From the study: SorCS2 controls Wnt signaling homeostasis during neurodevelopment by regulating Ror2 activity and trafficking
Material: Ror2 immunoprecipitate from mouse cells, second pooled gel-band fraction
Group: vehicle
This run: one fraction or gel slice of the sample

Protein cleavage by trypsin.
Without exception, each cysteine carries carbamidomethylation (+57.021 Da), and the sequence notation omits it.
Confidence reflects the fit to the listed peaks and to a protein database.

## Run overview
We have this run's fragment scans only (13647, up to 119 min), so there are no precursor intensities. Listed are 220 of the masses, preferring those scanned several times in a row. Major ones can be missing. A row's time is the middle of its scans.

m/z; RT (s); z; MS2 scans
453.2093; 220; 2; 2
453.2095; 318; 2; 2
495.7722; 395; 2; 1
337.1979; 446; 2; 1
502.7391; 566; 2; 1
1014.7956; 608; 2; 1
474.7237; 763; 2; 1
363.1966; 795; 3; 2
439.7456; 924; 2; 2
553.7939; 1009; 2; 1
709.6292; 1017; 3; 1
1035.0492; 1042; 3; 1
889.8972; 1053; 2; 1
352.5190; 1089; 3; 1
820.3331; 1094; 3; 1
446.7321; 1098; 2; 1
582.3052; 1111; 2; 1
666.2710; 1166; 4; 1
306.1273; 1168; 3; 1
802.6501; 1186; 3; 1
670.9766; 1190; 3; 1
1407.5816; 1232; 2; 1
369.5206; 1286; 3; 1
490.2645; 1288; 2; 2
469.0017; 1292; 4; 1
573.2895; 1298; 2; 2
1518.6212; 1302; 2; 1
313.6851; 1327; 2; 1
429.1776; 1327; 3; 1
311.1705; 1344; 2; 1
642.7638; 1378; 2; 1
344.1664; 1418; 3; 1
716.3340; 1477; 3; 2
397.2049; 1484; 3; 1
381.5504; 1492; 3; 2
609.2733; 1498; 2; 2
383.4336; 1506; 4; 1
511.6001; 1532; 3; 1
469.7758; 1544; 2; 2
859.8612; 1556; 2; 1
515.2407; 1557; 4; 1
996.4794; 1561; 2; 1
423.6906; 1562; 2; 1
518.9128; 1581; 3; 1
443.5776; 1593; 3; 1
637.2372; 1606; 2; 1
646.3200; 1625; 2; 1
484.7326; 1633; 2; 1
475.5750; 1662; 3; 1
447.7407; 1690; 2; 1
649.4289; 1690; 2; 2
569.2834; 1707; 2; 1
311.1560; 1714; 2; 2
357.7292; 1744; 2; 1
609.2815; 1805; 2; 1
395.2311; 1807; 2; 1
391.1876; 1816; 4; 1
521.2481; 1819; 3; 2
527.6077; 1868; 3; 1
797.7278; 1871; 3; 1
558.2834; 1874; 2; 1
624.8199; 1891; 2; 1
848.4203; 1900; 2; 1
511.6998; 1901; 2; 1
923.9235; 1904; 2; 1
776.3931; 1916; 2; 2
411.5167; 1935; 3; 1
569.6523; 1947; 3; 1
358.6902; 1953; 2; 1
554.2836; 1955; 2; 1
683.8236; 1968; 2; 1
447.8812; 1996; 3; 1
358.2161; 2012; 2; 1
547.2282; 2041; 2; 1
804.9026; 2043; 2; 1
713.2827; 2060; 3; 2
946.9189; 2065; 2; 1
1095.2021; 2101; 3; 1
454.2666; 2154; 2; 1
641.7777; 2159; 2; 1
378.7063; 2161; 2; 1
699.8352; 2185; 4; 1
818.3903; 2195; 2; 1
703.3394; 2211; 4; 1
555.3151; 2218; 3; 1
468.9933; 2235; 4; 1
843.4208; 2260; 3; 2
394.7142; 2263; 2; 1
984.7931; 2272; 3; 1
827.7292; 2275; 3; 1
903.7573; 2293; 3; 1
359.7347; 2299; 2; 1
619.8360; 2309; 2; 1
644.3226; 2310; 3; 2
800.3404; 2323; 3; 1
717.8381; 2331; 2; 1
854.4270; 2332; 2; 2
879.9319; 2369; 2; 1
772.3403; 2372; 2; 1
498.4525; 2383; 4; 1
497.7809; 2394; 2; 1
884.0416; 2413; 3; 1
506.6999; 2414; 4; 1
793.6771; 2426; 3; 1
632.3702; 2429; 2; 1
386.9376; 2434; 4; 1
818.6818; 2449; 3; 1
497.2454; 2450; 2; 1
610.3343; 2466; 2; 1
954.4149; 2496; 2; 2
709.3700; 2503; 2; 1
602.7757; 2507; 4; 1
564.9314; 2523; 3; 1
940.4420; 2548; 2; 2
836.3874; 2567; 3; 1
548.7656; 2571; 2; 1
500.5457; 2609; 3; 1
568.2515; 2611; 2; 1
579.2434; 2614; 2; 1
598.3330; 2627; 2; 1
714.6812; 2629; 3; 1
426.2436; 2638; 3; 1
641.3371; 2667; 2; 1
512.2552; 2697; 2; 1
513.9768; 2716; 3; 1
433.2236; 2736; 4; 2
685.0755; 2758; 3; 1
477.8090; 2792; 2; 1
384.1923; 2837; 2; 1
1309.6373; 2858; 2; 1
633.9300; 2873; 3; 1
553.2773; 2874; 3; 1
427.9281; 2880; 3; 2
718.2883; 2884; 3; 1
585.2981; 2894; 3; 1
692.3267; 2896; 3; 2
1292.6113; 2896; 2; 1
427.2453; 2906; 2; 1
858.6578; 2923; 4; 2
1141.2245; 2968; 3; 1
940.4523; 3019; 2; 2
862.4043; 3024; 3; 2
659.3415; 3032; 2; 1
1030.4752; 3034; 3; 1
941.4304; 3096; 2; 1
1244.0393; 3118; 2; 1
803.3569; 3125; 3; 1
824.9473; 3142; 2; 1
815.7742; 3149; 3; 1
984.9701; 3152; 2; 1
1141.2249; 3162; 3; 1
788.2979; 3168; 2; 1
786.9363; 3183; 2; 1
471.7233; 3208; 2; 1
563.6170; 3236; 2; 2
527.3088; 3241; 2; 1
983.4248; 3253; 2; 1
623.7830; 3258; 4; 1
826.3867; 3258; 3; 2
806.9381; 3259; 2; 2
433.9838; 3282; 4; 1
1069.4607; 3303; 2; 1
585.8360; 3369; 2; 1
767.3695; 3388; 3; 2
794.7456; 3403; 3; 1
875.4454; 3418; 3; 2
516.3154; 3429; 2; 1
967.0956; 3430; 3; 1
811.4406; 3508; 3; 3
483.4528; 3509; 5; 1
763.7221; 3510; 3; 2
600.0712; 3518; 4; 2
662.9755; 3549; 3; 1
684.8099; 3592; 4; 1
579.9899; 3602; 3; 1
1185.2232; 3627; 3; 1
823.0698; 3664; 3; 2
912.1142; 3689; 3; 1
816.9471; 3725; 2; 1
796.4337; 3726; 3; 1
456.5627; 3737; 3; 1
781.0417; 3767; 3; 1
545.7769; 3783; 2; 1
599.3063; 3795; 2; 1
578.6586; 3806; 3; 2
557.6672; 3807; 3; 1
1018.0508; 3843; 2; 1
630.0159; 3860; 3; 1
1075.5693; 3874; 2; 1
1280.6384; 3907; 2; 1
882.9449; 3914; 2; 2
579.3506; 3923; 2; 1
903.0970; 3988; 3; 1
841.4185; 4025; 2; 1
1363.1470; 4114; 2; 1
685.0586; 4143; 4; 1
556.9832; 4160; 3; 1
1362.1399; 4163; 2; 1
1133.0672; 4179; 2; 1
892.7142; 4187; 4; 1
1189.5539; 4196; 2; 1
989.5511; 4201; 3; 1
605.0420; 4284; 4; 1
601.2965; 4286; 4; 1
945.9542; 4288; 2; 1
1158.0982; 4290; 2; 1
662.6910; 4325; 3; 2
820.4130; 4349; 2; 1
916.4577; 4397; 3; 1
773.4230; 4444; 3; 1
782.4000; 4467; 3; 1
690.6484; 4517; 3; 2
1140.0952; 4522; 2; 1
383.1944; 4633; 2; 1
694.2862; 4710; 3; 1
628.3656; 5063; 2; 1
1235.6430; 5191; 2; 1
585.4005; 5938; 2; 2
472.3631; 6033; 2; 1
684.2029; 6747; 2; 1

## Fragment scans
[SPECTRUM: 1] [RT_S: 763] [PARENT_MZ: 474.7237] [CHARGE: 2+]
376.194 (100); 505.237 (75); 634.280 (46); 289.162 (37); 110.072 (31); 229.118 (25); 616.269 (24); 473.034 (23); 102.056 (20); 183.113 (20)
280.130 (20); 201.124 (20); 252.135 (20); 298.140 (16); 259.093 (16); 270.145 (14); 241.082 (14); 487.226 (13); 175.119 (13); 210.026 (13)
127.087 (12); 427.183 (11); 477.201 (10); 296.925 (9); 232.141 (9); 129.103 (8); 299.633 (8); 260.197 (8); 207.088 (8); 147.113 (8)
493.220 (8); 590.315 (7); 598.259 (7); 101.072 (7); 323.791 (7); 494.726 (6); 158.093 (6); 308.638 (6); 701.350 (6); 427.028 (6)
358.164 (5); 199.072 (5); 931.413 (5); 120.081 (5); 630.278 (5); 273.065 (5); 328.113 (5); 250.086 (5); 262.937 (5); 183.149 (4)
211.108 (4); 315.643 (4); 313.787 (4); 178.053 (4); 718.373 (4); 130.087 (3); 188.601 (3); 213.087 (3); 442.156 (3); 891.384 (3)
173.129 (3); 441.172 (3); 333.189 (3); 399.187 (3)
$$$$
Peaks accounted for: 175.119 -> y1+ +R, 232.141 -> y2+ +G, 289.162 -> y3+ +G, 376.194 -> y4+ +S, 188.601 -> y4++, 505.237 -> y5+ +E, 634.280 -> y6+ +E, 158.093 -> y1-NH3+, 487.226 -> y5-H2O+, 616.269 -> y6-H2O+, 308.638 -> y6-H2O++, 199.072 -> b2-NH3+, 298.140 -> b3-NH3+, 427.183 -> b4-NH3+, 101.072 -> a1+, 201.124 -> internal VE-CO, 211.108 -> internal VE-H2O, 229.118 -> internal VE, 241.082 -> internal EE-H2O, 259.093 -> internal EE, 358.164 -> internal VEE, 102.056 -> Imm-E
ID: QSVEESGGR (confidence 99%)

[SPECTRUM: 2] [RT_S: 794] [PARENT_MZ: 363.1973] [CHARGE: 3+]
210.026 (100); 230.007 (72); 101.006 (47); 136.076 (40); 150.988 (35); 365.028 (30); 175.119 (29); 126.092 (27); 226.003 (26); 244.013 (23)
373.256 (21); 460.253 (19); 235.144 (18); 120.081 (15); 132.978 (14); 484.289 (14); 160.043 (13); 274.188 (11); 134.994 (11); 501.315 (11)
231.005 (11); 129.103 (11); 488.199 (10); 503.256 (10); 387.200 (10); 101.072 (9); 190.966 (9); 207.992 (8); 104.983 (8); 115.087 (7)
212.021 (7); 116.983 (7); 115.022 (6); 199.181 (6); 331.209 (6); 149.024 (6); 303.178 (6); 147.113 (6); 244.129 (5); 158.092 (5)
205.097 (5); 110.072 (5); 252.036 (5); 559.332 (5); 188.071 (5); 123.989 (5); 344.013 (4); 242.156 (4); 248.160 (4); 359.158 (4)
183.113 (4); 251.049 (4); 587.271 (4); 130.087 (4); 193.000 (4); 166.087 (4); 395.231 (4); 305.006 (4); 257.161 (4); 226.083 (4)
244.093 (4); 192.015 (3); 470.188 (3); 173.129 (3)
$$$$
Peaks accounted for: 175.119 -> y1+ +R, 274.188 -> y2+ +V, 373.256 -> y3+ +V, 501.315 -> y4+ +Q, 244.129 -> b2+ +KD, 359.158 -> b3+ +D, 488.199 -> b4+ +E, 587.271 -> b5+ +V, 158.092 -> y1-NH3+, 257.161 -> y2-NH3+, 484.289 -> y4-NH3+, 470.188 -> b4-H2O+, 101.072 -> Imm-Q
ID: KDDEVQVVR (confidence 90%)

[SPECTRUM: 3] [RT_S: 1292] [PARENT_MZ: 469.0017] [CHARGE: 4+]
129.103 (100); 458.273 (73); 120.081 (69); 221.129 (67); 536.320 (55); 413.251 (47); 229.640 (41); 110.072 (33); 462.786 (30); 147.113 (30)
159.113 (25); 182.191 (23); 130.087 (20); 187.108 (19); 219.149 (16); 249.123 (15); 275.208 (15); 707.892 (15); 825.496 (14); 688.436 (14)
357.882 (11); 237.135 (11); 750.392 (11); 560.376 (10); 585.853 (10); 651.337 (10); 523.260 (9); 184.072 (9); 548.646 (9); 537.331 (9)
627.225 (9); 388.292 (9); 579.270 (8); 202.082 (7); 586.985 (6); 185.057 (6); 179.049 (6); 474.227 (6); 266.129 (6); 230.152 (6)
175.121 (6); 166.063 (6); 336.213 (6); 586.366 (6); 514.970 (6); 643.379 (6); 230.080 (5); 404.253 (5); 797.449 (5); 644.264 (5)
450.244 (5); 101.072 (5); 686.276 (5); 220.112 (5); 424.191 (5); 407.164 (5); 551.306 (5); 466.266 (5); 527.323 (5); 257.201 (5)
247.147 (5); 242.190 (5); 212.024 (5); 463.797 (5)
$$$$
Peaks accounted for: 147.113 -> y1+ +K, 275.208 -> y2+ +K, 388.292 -> y3+ +I, 560.376 -> y5+ +TA, 688.436 -> y6+ +Q, 230.152 -> y6+++, 825.496 -> y7+ +H, 413.251 -> y7++, 462.786 -> y8++ +V, 536.320 -> y9++ +F, 357.882 -> y9+++, 585.853 -> y10++ +V, 707.892 -> y12++ +ED, 548.646 -> y14+++ +TK, 586.985 -> y15+++ +D, 230.080 -> b2+ +ND, 129.103 -> y1-H2O+, 130.087 -> y1-NH3+, 202.082 -> a2+, 219.149 -> internal VF-CO, 237.135 -> internal VH, 247.147 -> internal VF, 101.072 -> Imm-Q, 110.072 -> Imm-H, 120.081 -> Imm-F
ID: NDTKEDVFVHQTAIKK (confidence 99%)

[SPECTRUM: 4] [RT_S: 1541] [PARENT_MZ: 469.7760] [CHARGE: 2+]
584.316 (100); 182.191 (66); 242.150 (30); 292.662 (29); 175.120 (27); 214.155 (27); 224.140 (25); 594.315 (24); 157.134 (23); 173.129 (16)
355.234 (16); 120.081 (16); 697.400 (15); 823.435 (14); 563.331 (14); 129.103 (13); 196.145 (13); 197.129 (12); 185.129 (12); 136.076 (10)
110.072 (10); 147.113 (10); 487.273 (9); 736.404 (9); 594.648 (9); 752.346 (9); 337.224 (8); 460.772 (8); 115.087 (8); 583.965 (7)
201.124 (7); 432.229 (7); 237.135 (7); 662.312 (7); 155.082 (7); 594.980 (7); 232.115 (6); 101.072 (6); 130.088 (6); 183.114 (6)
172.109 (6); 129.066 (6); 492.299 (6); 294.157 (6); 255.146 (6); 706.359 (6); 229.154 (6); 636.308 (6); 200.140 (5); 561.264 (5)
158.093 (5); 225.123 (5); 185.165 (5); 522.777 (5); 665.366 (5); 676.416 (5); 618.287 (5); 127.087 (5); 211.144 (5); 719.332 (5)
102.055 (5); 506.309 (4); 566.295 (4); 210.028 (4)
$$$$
Peaks accounted for: 147.113 -> y1+ +K, 584.316 -> y5+, 292.662 -> y5++, 697.400 -> y6+ +I, 129.066 -> b2+ +GA, 242.150 -> b3+ +L, 355.234 -> b4+ +I, 492.299 -> b5+ +H, 129.103 -> y1-H2O+, 130.088 -> y1-NH3+, 224.140 -> b3-H2O+, 337.224 -> b4-H2O+, 101.072 -> a2+, 214.155 -> a3+, 460.772 -> parent-H2O++, 110.072 -> Imm-H
ID: GALIHNVSK (confidence 95%)

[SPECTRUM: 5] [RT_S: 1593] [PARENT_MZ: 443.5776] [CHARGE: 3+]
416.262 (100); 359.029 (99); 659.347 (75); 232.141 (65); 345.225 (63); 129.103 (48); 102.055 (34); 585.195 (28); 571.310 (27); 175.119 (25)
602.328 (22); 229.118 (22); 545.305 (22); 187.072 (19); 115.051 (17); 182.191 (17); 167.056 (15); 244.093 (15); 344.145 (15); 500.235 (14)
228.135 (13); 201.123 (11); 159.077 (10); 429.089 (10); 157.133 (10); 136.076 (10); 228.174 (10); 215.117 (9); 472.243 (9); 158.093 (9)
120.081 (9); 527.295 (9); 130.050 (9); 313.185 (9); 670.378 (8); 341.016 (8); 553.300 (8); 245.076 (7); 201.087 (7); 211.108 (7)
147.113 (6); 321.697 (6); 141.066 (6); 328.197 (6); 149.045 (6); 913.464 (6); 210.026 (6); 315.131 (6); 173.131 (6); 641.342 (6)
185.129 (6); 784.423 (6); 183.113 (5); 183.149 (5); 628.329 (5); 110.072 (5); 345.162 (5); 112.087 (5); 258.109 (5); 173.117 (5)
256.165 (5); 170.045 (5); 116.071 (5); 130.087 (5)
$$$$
Peaks accounted for: 175.119 -> y1+ +R, 232.141 -> y2+ +G, 345.225 -> y3+ +L, 173.117 -> y3++, 416.262 -> y4+ +A, 545.305 -> y5+ +E, 602.328 -> y6+ +G, 659.347 -> y7+ +G, 228.174 -> b2+ +VK, 571.310 -> b5+ +VDE, 670.378 -> b6+ +V, 784.423 -> b8+ +GG, 913.464 -> b9+ +E, 158.093 -> y1-NH3+, 215.117 -> y2-NH3+, 328.197 -> y3-NH3+, 527.295 -> y5-H2O+, 641.342 -> y7-H2O+, 553.300 -> b5-H2O+, 115.051 -> internal GG, 157.133 -> internal AL-CO, 159.077 -> internal GE-CO, 185.129 -> internal AL, 187.072 -> internal GE, 201.087 -> internal EA, 201.123 -> internal EV-CO, 211.108 -> internal EV-H2O, 229.118 -> internal EV, 244.093 -> internal GGE, 245.076 -> internal DE, 258.109 -> internal GEA, 315.131 -> internal GGEA, 344.145 -> internal VDE, 472.243 -> internal KVDE, 102.055 -> Imm-E, 112.087 -> Imm-R-NH3
ID: VKVDEVGGEALGR (confidence 95%)

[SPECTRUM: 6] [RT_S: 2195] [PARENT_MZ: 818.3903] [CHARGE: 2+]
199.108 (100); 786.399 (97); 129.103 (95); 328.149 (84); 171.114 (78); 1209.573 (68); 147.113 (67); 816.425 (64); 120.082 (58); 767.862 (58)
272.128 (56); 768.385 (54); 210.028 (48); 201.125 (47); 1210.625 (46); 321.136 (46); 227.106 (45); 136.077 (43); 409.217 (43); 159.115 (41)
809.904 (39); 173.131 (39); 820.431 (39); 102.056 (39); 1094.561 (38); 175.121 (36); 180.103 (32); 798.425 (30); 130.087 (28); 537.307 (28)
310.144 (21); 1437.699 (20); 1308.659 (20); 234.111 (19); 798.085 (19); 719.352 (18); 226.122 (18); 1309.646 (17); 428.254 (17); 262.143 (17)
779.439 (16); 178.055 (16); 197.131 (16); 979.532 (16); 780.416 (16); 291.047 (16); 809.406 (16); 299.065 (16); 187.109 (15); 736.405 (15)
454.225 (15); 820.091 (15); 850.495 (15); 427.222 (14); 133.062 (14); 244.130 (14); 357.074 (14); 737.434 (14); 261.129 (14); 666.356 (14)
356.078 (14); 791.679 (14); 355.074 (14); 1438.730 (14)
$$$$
Peaks accounted for: 147.113 -> y1+ +K, 262.143 -> y2+ +D, 409.217 -> y3+ +F, 537.307 -> y4+ +K, 666.356 -> y5+ +E, 779.439 -> y6+ +L, 979.532 -> y8+ +EA, 1094.561 -> y9+ +D, 1209.573 -> y10+ +D, 1308.659 -> y11+ +V, 1437.699 -> y12+ +E, 719.352 -> y12++, 767.862 -> y13++ +P, 199.108 -> b2+ +TP, 328.149 -> b3+ +E, 427.222 -> b4+ +V, 129.103 -> y1-H2O+, 130.087 -> y1-NH3+, 244.130 -> y2-H2O+, 310.144 -> b3-H2O+, 171.114 -> a2+, 809.406 -> parent-H2O++, 102.056 -> Imm-E, 120.082 -> Imm-F
ID: TPEVDDEALEKFDK (confidence 99%)

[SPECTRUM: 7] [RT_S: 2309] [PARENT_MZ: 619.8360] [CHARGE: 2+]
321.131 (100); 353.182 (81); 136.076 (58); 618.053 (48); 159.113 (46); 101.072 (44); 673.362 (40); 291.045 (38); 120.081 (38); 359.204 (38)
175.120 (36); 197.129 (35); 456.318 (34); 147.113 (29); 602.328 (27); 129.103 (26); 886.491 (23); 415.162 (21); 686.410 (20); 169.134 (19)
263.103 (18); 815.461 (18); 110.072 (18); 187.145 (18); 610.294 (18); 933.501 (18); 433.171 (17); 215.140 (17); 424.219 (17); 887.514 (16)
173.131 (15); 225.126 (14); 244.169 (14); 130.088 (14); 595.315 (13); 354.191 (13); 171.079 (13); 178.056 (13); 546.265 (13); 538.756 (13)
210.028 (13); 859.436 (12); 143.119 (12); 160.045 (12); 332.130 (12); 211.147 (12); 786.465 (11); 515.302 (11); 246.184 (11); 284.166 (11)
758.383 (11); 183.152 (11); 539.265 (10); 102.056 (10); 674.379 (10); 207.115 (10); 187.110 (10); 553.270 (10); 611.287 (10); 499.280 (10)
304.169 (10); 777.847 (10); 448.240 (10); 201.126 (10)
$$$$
Peaks accounted for: 147.113 -> y1+ +K, 246.184 -> y2+ +V, 456.318 -> y4+ +PI, 686.410 -> y6+ +TE, 815.461 -> y7+ +E, 886.491 -> y8+ +A, 225.126 -> b2+ +[-17.0265]-QL, 353.182 -> b3+ +Q, 424.219 -> b4+ +A, 553.270 -> b5+ +E, 129.103 -> y1-H2O+, 130.088 -> y1-NH3+, 207.115 -> b2-H2O+, 197.129 -> a2+, 101.072 -> Imm-Q, 102.056 -> Imm-E
ID: [-17.0265]-QLQAETEPIVK (confidence 99%)

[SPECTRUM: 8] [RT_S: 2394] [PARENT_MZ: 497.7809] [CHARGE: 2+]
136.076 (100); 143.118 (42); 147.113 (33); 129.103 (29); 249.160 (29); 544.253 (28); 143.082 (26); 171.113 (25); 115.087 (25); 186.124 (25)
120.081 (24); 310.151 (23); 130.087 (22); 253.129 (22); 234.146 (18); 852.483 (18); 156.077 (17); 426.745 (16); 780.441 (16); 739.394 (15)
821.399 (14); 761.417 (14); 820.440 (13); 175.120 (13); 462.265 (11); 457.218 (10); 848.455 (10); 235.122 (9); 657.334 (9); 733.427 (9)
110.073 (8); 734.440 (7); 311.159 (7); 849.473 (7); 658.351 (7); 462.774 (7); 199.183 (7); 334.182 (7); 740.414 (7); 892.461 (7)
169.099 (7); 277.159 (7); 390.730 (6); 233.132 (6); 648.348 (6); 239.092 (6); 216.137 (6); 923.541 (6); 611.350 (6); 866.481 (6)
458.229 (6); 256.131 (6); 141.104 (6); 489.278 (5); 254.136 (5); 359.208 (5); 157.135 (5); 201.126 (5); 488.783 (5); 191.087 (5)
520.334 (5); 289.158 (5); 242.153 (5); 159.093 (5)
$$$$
Peaks accounted for: 147.113 -> y1+ +K, 234.146 -> y2+ +S, 739.394 -> y6+, 852.483 -> y7+ +L, 426.745 -> y7++, 462.265 -> y8++ +A, 143.082 -> b2+ +AA, 761.417 -> b7+, 848.455 -> b8+ +S, 129.103 -> y1-H2O+, 130.087 -> y1-NH3+, 216.137 -> y2-H2O+, 115.087 -> a2+, 733.427 -> a7+, 488.783 -> parent-H2O++
ID: AALQELLSK + a sodium ion in place of a proton (+21.982 Da) (site open) (confidence 90%)

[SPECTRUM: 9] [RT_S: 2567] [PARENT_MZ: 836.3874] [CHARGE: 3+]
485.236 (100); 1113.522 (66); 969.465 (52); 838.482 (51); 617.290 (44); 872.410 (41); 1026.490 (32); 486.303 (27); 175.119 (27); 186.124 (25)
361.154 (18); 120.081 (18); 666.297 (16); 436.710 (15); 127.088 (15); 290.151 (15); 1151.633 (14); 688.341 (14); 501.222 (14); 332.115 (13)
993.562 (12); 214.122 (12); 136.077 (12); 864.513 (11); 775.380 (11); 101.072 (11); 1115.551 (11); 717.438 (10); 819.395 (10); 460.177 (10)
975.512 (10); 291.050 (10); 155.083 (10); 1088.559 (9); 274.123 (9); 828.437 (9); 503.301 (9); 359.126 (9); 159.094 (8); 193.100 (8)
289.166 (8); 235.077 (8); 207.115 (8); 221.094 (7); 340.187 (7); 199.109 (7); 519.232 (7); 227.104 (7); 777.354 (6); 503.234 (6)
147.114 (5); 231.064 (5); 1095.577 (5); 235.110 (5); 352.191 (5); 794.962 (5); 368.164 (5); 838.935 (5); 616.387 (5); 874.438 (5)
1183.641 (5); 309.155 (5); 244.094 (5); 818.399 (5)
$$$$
Peaks accounted for: 175.119 -> y1+ +R, 290.151 -> y2+ +D, 617.290 -> y5+ +PTE, 872.410 -> y8+ +PSA, 436.710 -> y8++, 969.465 -> y9+ +P, 485.236 -> y9++, 1026.490 -> y10+ +G, 1113.522 -> y11+ +S, 214.122 -> b2+ +NV, 361.154 -> b3+ +M[+15.9949], 519.232 -> b5+ +SA, 666.297 -> b6+ +F, 818.399 -> b8-H2O+, 186.124 -> a2+, 127.088 -> internal GP-CO, 155.083 -> internal GP, 199.109 -> internal PT, 231.064 -> internal DD, 235.077 -> internal M[+15.9949]S, 244.094 -> internal DQ, 101.072 -> Imm-Q, 120.081 -> Imm-F
ID: NVM[+15.9949]SAFGLTDDQVSGPPSAPTEDR (confidence 90%)

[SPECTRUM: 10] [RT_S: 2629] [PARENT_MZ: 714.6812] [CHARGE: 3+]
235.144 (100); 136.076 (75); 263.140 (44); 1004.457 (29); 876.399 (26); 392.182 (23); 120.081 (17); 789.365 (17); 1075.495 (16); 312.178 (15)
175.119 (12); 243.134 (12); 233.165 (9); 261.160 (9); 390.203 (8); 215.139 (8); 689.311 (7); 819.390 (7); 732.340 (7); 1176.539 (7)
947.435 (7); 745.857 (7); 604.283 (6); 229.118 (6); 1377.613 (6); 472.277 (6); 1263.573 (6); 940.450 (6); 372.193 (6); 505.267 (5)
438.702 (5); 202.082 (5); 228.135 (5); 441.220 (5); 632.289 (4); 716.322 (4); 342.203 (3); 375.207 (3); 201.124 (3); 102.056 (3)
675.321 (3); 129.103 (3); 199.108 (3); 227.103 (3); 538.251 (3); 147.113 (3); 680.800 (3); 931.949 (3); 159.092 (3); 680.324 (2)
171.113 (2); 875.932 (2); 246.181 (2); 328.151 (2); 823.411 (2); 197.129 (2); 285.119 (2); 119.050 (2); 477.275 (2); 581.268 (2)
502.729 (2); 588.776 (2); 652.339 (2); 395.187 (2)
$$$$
Peaks accounted for: 175.119 -> y1+ +R, 312.178 -> y2+ +H, 441.220 -> y3+ +E, 604.283 -> y4+ +Y, 675.321 -> y5+ +A, 732.340 -> y6+ +G, 789.365 -> y7+ +G, 395.187 -> y7++, 876.399 -> y8+ +S, 438.702 -> y8++, 947.435 -> y9+ +A, 1004.457 -> y10+ +G, 502.729 -> y10++, 1075.495 -> y11+ +A, 538.251 -> y11++, 1176.539 -> y12+ +T, 588.776 -> y12++, 1263.573 -> y13+ +S, 632.289 -> y13++, 1377.613 -> y14+ +N, 689.311 -> y14++, 745.857 -> y15++ +L, 819.390 -> y16++ +F, 875.932 -> y17++ +L, 940.450 -> y18++ +E, 263.140 -> b2+ +YV, 392.182 -> b3+ +E, 505.267 -> b4+ +L, 652.339 -> b5+ +F, 680.800 -> y14-NH3++, 235.144 -> a2+, 477.275 -> a4+, 201.124 -> internal VE-CO, 202.082 -> internal NS, 215.139 -> internal EL-CO, 228.135 -> internal LN, 229.118 -> internal VE, 233.165 -> internal LF-CO, 243.134 -> internal EL, 261.160 -> internal LF, 342.203 -> internal VEL, 372.193 -> internal ELF-H2O, 390.203 -> internal ELF, 102.056 -> Imm-E, 120.081 -> Imm-F, 136.076 -> Imm-Y
ID: YVELFLNSTAGASGGAYEHR (confidence 99%)

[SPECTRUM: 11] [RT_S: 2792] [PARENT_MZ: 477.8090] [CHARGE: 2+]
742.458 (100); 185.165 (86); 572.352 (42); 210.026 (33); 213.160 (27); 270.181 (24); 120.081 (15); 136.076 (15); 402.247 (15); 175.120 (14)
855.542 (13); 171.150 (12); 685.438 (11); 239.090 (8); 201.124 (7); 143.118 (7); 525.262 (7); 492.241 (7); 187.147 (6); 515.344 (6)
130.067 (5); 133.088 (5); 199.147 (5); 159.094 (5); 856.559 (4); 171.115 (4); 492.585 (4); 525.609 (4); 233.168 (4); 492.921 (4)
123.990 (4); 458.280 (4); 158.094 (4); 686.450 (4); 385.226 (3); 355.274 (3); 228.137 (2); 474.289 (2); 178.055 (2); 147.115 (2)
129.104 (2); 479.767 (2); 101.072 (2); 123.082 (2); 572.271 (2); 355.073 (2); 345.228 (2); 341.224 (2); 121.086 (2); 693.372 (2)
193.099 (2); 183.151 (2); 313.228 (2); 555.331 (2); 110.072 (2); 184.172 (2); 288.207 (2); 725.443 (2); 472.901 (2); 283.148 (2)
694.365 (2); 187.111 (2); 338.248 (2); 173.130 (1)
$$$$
Peaks accounted for: 175.120 -> y1+ +R, 288.207 -> y2+ +L, 345.228 -> y3+ +G, 402.247 -> y4+ +G, 572.352 -> y6+ +GL, 685.438 -> y7+ +L, 742.458 -> y8+ +G, 855.542 -> y9+ +L, 213.160 -> b2+ +VL, 270.181 -> b3+ +G, 158.094 -> y1-NH3+, 555.331 -> y6-NH3+, 185.165 -> a2+, 143.118 -> internal LG-CO, 171.115 -> internal LG, 228.137 -> internal GLG
ID: VLGLGLGGLR (confidence 99%)

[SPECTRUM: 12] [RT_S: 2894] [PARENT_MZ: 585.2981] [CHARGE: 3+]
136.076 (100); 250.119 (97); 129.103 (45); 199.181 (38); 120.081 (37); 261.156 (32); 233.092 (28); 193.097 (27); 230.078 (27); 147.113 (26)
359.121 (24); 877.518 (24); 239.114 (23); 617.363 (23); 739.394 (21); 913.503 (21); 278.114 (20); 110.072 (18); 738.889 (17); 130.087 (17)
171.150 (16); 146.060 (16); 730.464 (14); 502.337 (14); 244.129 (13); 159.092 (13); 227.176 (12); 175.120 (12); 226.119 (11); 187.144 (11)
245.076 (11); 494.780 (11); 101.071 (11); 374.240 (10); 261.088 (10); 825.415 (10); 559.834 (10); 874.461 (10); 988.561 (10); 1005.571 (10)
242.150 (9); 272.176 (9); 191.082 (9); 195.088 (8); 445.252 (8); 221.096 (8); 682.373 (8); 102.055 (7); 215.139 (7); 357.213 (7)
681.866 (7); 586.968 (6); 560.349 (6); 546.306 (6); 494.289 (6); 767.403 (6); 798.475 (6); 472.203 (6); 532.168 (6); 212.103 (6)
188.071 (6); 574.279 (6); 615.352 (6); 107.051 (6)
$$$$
Peaks accounted for: 147.113 -> y1+ +K, 261.156 -> y2+ +N, 374.240 -> y3+ +I, 502.337 -> y4+ +K, 617.363 -> y5+ +D, 877.518 -> y7+ +FL, 1005.571 -> y8+ +Q, 559.834 -> y9++ +L, 681.866 -> y11++ +DE, 738.889 -> y12++ +N, 278.114 -> b2+ +NY, 129.103 -> y1-H2O+, 130.087 -> y1-NH3+, 244.129 -> y2-NH3+, 357.213 -> y3-NH3+, 494.289 -> y8-H2O++, 494.780 -> y8-NH3++, 615.352 -> y10-H2O++, 261.088 -> b2-NH3+, 250.119 -> a2+, 230.078 -> internal ND, 242.150 -> internal LQ, 245.076 -> internal DE, 359.121 -> internal NDE, 472.203 -> internal NDEL, 101.071 -> Imm-Q, 102.055 -> Imm-E, 120.081 -> Imm-F, 136.076 -> Imm-Y, 682.373 -> y11++ isotope, 739.394 -> y12++ isotope
ID: NYNDELQFLDKINK (confidence 99%)

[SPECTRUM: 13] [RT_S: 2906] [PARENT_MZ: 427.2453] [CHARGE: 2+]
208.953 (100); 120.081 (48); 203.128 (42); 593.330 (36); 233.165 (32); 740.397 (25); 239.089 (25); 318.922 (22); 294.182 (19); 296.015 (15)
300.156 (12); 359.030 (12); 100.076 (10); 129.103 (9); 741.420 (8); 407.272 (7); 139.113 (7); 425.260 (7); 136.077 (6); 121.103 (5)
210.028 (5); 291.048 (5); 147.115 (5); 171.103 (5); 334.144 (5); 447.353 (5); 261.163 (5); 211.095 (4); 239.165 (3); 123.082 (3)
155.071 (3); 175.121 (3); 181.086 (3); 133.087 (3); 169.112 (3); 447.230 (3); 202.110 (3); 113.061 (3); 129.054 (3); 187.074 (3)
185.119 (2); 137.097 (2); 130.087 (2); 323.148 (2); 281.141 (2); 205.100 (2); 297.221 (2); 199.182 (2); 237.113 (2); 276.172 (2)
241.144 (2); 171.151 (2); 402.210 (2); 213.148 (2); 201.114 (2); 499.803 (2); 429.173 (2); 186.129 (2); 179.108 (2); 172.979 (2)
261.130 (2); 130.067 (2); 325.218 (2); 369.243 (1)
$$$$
Peaks accounted for: 147.115 -> y1+ +K, 294.182 -> y2+ +F, 407.272 -> y3+ +L, 593.330 -> y5+ +GE, 740.397 -> y6+ +F, 261.163 -> b2+ +LF, 447.230 -> b4+ +GE, 129.103 -> y1-H2O+, 130.087 -> y1-NH3+, 276.172 -> y2-H2O+, 233.165 -> a2+, 300.156 -> internal GEL, 334.144 -> internal FGE, 120.081 -> Imm-F
ID: LFGELFK (confidence 90%)

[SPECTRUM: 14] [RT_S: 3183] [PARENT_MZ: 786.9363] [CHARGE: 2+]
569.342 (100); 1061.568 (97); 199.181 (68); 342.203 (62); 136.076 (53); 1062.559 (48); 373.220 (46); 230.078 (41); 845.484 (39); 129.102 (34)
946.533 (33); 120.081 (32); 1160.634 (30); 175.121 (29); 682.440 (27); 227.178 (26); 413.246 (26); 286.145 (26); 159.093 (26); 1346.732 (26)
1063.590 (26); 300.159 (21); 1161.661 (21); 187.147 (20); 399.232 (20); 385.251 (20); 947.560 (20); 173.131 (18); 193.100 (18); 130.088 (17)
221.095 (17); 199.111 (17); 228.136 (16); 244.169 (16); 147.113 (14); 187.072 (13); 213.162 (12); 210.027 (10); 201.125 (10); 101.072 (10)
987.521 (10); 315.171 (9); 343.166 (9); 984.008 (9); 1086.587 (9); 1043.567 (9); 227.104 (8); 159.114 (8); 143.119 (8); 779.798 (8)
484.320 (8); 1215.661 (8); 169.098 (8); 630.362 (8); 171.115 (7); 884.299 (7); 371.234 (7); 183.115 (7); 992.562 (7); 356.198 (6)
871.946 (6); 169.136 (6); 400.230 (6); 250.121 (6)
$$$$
Peaks accounted for: 175.121 -> y1+ +R, 373.220 -> y3+ +PT, 569.342 -> y5+ +PV, 845.484 -> y7+ +YI, 946.533 -> y8+ +T, 1061.568 -> y9+ +D, 1160.634 -> y10+ +V, 227.178 -> b2+ +LL, 342.203 -> b3+ +D, 413.246 -> b4+ +A, 356.198 -> y3-NH3+, 1043.567 -> y9-H2O+, 199.181 -> a2+, 143.119 -> internal AV-CO, 171.115 -> internal AV, 187.072 -> internal DA, 136.076 -> Imm-Y
ID: LLDAVDTYIPVPTR (confidence 99%)

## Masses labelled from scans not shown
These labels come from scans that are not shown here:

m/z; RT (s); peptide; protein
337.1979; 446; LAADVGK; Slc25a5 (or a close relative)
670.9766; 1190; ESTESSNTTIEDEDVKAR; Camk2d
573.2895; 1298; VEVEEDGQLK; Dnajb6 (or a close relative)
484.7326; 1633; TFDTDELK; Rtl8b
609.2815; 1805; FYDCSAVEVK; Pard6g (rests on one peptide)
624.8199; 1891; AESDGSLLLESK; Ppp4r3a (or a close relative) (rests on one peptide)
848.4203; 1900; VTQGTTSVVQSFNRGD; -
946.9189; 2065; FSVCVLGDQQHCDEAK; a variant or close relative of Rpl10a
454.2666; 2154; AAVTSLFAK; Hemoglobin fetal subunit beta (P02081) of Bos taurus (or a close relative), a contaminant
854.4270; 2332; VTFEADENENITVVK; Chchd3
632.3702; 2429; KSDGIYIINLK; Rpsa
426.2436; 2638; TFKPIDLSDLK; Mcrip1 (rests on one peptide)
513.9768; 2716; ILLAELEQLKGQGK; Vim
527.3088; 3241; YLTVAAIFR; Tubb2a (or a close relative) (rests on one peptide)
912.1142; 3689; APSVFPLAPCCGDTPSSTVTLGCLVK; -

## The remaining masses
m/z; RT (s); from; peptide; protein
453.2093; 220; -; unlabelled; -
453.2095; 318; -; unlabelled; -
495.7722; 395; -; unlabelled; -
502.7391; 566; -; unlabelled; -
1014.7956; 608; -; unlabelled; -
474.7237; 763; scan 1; QSVEESGGR; -
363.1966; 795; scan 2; KDDEVQVVR; Rpl26
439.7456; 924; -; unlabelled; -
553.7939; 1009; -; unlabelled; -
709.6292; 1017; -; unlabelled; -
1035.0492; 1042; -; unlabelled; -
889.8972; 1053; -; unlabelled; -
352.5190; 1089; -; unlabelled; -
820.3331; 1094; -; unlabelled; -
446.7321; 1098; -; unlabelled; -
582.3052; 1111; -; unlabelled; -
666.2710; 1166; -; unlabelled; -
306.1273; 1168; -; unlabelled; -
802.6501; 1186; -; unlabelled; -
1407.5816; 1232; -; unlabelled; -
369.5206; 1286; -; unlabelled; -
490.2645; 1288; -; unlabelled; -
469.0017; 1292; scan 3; NDTKEDVFVHQTAIKK; Ybx1 (or a close relative)
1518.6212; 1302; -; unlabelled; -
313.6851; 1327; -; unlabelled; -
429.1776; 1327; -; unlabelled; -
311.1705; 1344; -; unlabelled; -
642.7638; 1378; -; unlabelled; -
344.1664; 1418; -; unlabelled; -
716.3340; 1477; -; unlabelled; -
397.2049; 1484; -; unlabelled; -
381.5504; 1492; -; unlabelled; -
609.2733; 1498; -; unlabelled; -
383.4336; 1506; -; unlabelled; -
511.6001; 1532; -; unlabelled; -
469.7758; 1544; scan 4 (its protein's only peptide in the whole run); GALIHNVSK; Plcg2 (rests on one peptide)
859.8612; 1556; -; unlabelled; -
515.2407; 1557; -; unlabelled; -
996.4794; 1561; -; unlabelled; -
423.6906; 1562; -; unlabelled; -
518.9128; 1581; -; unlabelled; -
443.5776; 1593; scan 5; VKVDEVGGEALGR; Hemoglobin fetal subunit beta (P02081) of Bos taurus (or a close relative), a contaminant
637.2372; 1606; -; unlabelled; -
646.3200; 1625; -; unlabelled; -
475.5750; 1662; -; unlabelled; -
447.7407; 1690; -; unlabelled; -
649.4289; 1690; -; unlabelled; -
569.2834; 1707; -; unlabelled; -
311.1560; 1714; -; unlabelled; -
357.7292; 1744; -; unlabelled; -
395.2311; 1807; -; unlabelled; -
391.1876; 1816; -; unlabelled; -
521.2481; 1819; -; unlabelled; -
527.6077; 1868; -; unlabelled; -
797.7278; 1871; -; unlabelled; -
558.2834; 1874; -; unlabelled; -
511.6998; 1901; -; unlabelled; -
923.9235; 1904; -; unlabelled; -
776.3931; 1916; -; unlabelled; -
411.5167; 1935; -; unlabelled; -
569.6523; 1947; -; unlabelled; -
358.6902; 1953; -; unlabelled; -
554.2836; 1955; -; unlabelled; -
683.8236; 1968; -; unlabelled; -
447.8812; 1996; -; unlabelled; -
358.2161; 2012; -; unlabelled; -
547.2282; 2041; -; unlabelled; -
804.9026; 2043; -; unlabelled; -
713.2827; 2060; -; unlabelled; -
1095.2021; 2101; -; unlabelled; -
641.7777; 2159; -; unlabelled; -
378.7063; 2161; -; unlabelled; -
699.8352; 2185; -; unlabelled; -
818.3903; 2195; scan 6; TPEVDDEALEKFDK; LGB of Bos taurus, a contaminant
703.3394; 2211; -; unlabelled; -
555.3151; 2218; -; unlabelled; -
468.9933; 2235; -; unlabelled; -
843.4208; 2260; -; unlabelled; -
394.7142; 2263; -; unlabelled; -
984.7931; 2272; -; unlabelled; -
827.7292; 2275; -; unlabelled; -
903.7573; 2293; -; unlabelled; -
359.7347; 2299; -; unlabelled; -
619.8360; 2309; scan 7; [-17.0265]-QLQAETEPIVK; Eif3e
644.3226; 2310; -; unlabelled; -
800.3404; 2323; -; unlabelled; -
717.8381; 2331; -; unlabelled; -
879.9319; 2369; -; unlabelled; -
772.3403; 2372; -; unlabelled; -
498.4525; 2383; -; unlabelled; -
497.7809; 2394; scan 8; AALQELLSK and a sodium ion in place of a proton (+21.982 Da), position not fixed by the fragments; Rps25
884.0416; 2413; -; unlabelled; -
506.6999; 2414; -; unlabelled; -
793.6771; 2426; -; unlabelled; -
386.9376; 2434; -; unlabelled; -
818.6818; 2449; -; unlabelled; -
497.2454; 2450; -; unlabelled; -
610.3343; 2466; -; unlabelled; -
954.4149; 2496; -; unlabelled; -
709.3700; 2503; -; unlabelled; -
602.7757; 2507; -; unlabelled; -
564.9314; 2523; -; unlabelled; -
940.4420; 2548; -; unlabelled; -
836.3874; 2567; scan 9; NVM[+15.9949]SAFGLTDDQVSGPPSAPTEDR; Tfg
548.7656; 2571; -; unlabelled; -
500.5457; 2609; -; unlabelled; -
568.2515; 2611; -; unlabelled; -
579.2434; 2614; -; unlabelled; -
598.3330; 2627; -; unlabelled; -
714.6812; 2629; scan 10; YVELFLNSTAGASGGAYEHR; Hnrnph1
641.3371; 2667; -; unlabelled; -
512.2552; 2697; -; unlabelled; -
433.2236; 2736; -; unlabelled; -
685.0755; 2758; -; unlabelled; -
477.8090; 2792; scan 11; VLGLGLGGLR; Nudt16l1
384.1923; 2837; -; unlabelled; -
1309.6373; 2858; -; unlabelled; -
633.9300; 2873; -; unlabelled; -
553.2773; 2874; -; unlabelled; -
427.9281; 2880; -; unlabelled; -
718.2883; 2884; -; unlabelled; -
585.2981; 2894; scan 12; NYNDELQFLDKINK; Rtcb
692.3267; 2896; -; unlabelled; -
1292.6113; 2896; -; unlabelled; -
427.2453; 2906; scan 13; LFGELFK; R3hdm1
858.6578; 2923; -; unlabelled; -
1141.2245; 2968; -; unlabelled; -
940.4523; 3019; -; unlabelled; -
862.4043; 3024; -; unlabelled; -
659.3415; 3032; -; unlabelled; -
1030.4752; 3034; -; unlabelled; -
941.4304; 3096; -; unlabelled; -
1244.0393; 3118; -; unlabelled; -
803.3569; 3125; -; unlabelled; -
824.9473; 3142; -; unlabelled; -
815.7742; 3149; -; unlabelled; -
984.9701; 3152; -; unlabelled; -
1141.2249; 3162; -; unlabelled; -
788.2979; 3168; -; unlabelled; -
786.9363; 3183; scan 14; LLDAVDTYIPVPTR; Tufm
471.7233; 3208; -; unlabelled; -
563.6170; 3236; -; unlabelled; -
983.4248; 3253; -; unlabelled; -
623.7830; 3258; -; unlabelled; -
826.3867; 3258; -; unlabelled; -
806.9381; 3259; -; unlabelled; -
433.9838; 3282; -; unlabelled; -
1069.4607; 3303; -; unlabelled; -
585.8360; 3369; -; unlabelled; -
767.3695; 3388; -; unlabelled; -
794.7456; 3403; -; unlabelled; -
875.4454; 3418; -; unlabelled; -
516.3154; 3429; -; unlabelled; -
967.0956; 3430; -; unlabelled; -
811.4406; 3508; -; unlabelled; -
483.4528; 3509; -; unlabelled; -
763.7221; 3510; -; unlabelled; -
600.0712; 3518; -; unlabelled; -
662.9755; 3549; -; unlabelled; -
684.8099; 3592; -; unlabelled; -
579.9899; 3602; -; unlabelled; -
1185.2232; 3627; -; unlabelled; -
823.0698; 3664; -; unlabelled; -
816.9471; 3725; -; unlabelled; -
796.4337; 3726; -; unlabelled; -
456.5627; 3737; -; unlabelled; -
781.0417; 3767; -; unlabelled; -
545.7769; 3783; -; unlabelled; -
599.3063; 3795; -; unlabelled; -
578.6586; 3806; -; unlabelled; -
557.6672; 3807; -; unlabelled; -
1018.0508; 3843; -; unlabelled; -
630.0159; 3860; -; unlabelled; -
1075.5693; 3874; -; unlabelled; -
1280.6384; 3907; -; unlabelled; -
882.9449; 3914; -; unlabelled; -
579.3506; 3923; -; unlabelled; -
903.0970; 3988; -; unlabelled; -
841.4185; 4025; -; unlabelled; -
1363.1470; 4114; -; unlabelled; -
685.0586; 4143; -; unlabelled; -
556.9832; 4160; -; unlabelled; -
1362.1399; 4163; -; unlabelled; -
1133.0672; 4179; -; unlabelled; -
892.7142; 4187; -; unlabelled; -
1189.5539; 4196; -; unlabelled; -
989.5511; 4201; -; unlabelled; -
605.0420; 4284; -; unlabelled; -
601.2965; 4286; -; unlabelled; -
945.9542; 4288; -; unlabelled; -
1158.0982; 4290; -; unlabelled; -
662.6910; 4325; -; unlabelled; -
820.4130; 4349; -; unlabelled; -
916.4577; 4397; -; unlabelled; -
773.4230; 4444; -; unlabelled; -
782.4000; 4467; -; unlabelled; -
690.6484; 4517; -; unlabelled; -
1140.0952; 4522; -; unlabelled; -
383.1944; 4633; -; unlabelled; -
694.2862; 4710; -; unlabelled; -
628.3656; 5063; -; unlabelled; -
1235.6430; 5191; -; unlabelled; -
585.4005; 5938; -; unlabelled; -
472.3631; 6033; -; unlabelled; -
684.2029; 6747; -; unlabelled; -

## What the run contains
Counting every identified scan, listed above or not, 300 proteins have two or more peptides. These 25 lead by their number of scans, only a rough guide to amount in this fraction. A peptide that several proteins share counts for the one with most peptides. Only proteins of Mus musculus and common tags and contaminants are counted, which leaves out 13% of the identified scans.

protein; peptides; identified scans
Vimentin (Vim, P20152); 39; 57
TFG protein (Tfg, Q9Z1A1); 23; 44
Keratin, type I cytoskeletal 10 (KRT10, P13645, Homo sapiens), a common contaminant; 28; 39
Keratin, type II cytoskeletal 1 (KRT1, P04264, Homo sapiens), a common contaminant; 29; 36
Y-box-binding protein 1 (Ybx1, P62960); 20; 35
ADP/ATP translocase 2 (Slc25a5, P51881); 25; 34
Calcium/calmodulin-dependent protein kinase type II subunit gamma (Camk2g, Q923T9); 23; 33
Probable ATP-dependent RNA helicase DDX6 (Ddx6, P54823); 20; 33
Progranulin (Grn, P28798); 23; 32
Immunoglobulin G-binding protein G (spg, P06654, Streptococcus sp.), a common contaminant; 13; 32
Plectin (Plec, Q9QXS1); 24; 26
Calcium/calmodulin-dependent protein kinase type II subunit delta (Camk2d, Q6PHZ2); 17; 25
Tubulin beta-5 chain (Tubb5, P99024); 18; 24
Keratin, type I cytoskeletal 9 (KRT9, P35527, Homo sapiens), a common contaminant; 20; 23
Keratin, type II cytoskeletal 2 epidermal (KRT2, P35908, Homo sapiens), a common contaminant; 19; 21
Polyadenylate-binding protein 1 (Pabpc1, P29341); 17; 21
Small ribosomal subunit protein uS3 (Rps3, P62908); 17; 21
Small ribosomal subunit protein eS4 (Rps4x, P62702); 15; 21
Serine/threonine-protein phosphatase PGAM5, mitochondrial (Pgam5, Q8BX10); 16; 20
Small ribosomal subunit protein eS1 (Rps3a, P97351); 14; 20
Heterogeneous nuclear ribonucleoprotein F (Hnrnpf, Q9Z2X1); 14; 20
Hemoglobin fetal subunit beta (P02081, Bos taurus), a common contaminant; 14; 20
Trypsin (P00761, Sus scrofa), a common contaminant; 14; 19
Tubulin alpha-1A chain (Tuba1a, P68369) (or a close relative); 13; 19
RNA-splicing ligase RtcB homolog (Rtcb, Q99LF4); 14; 18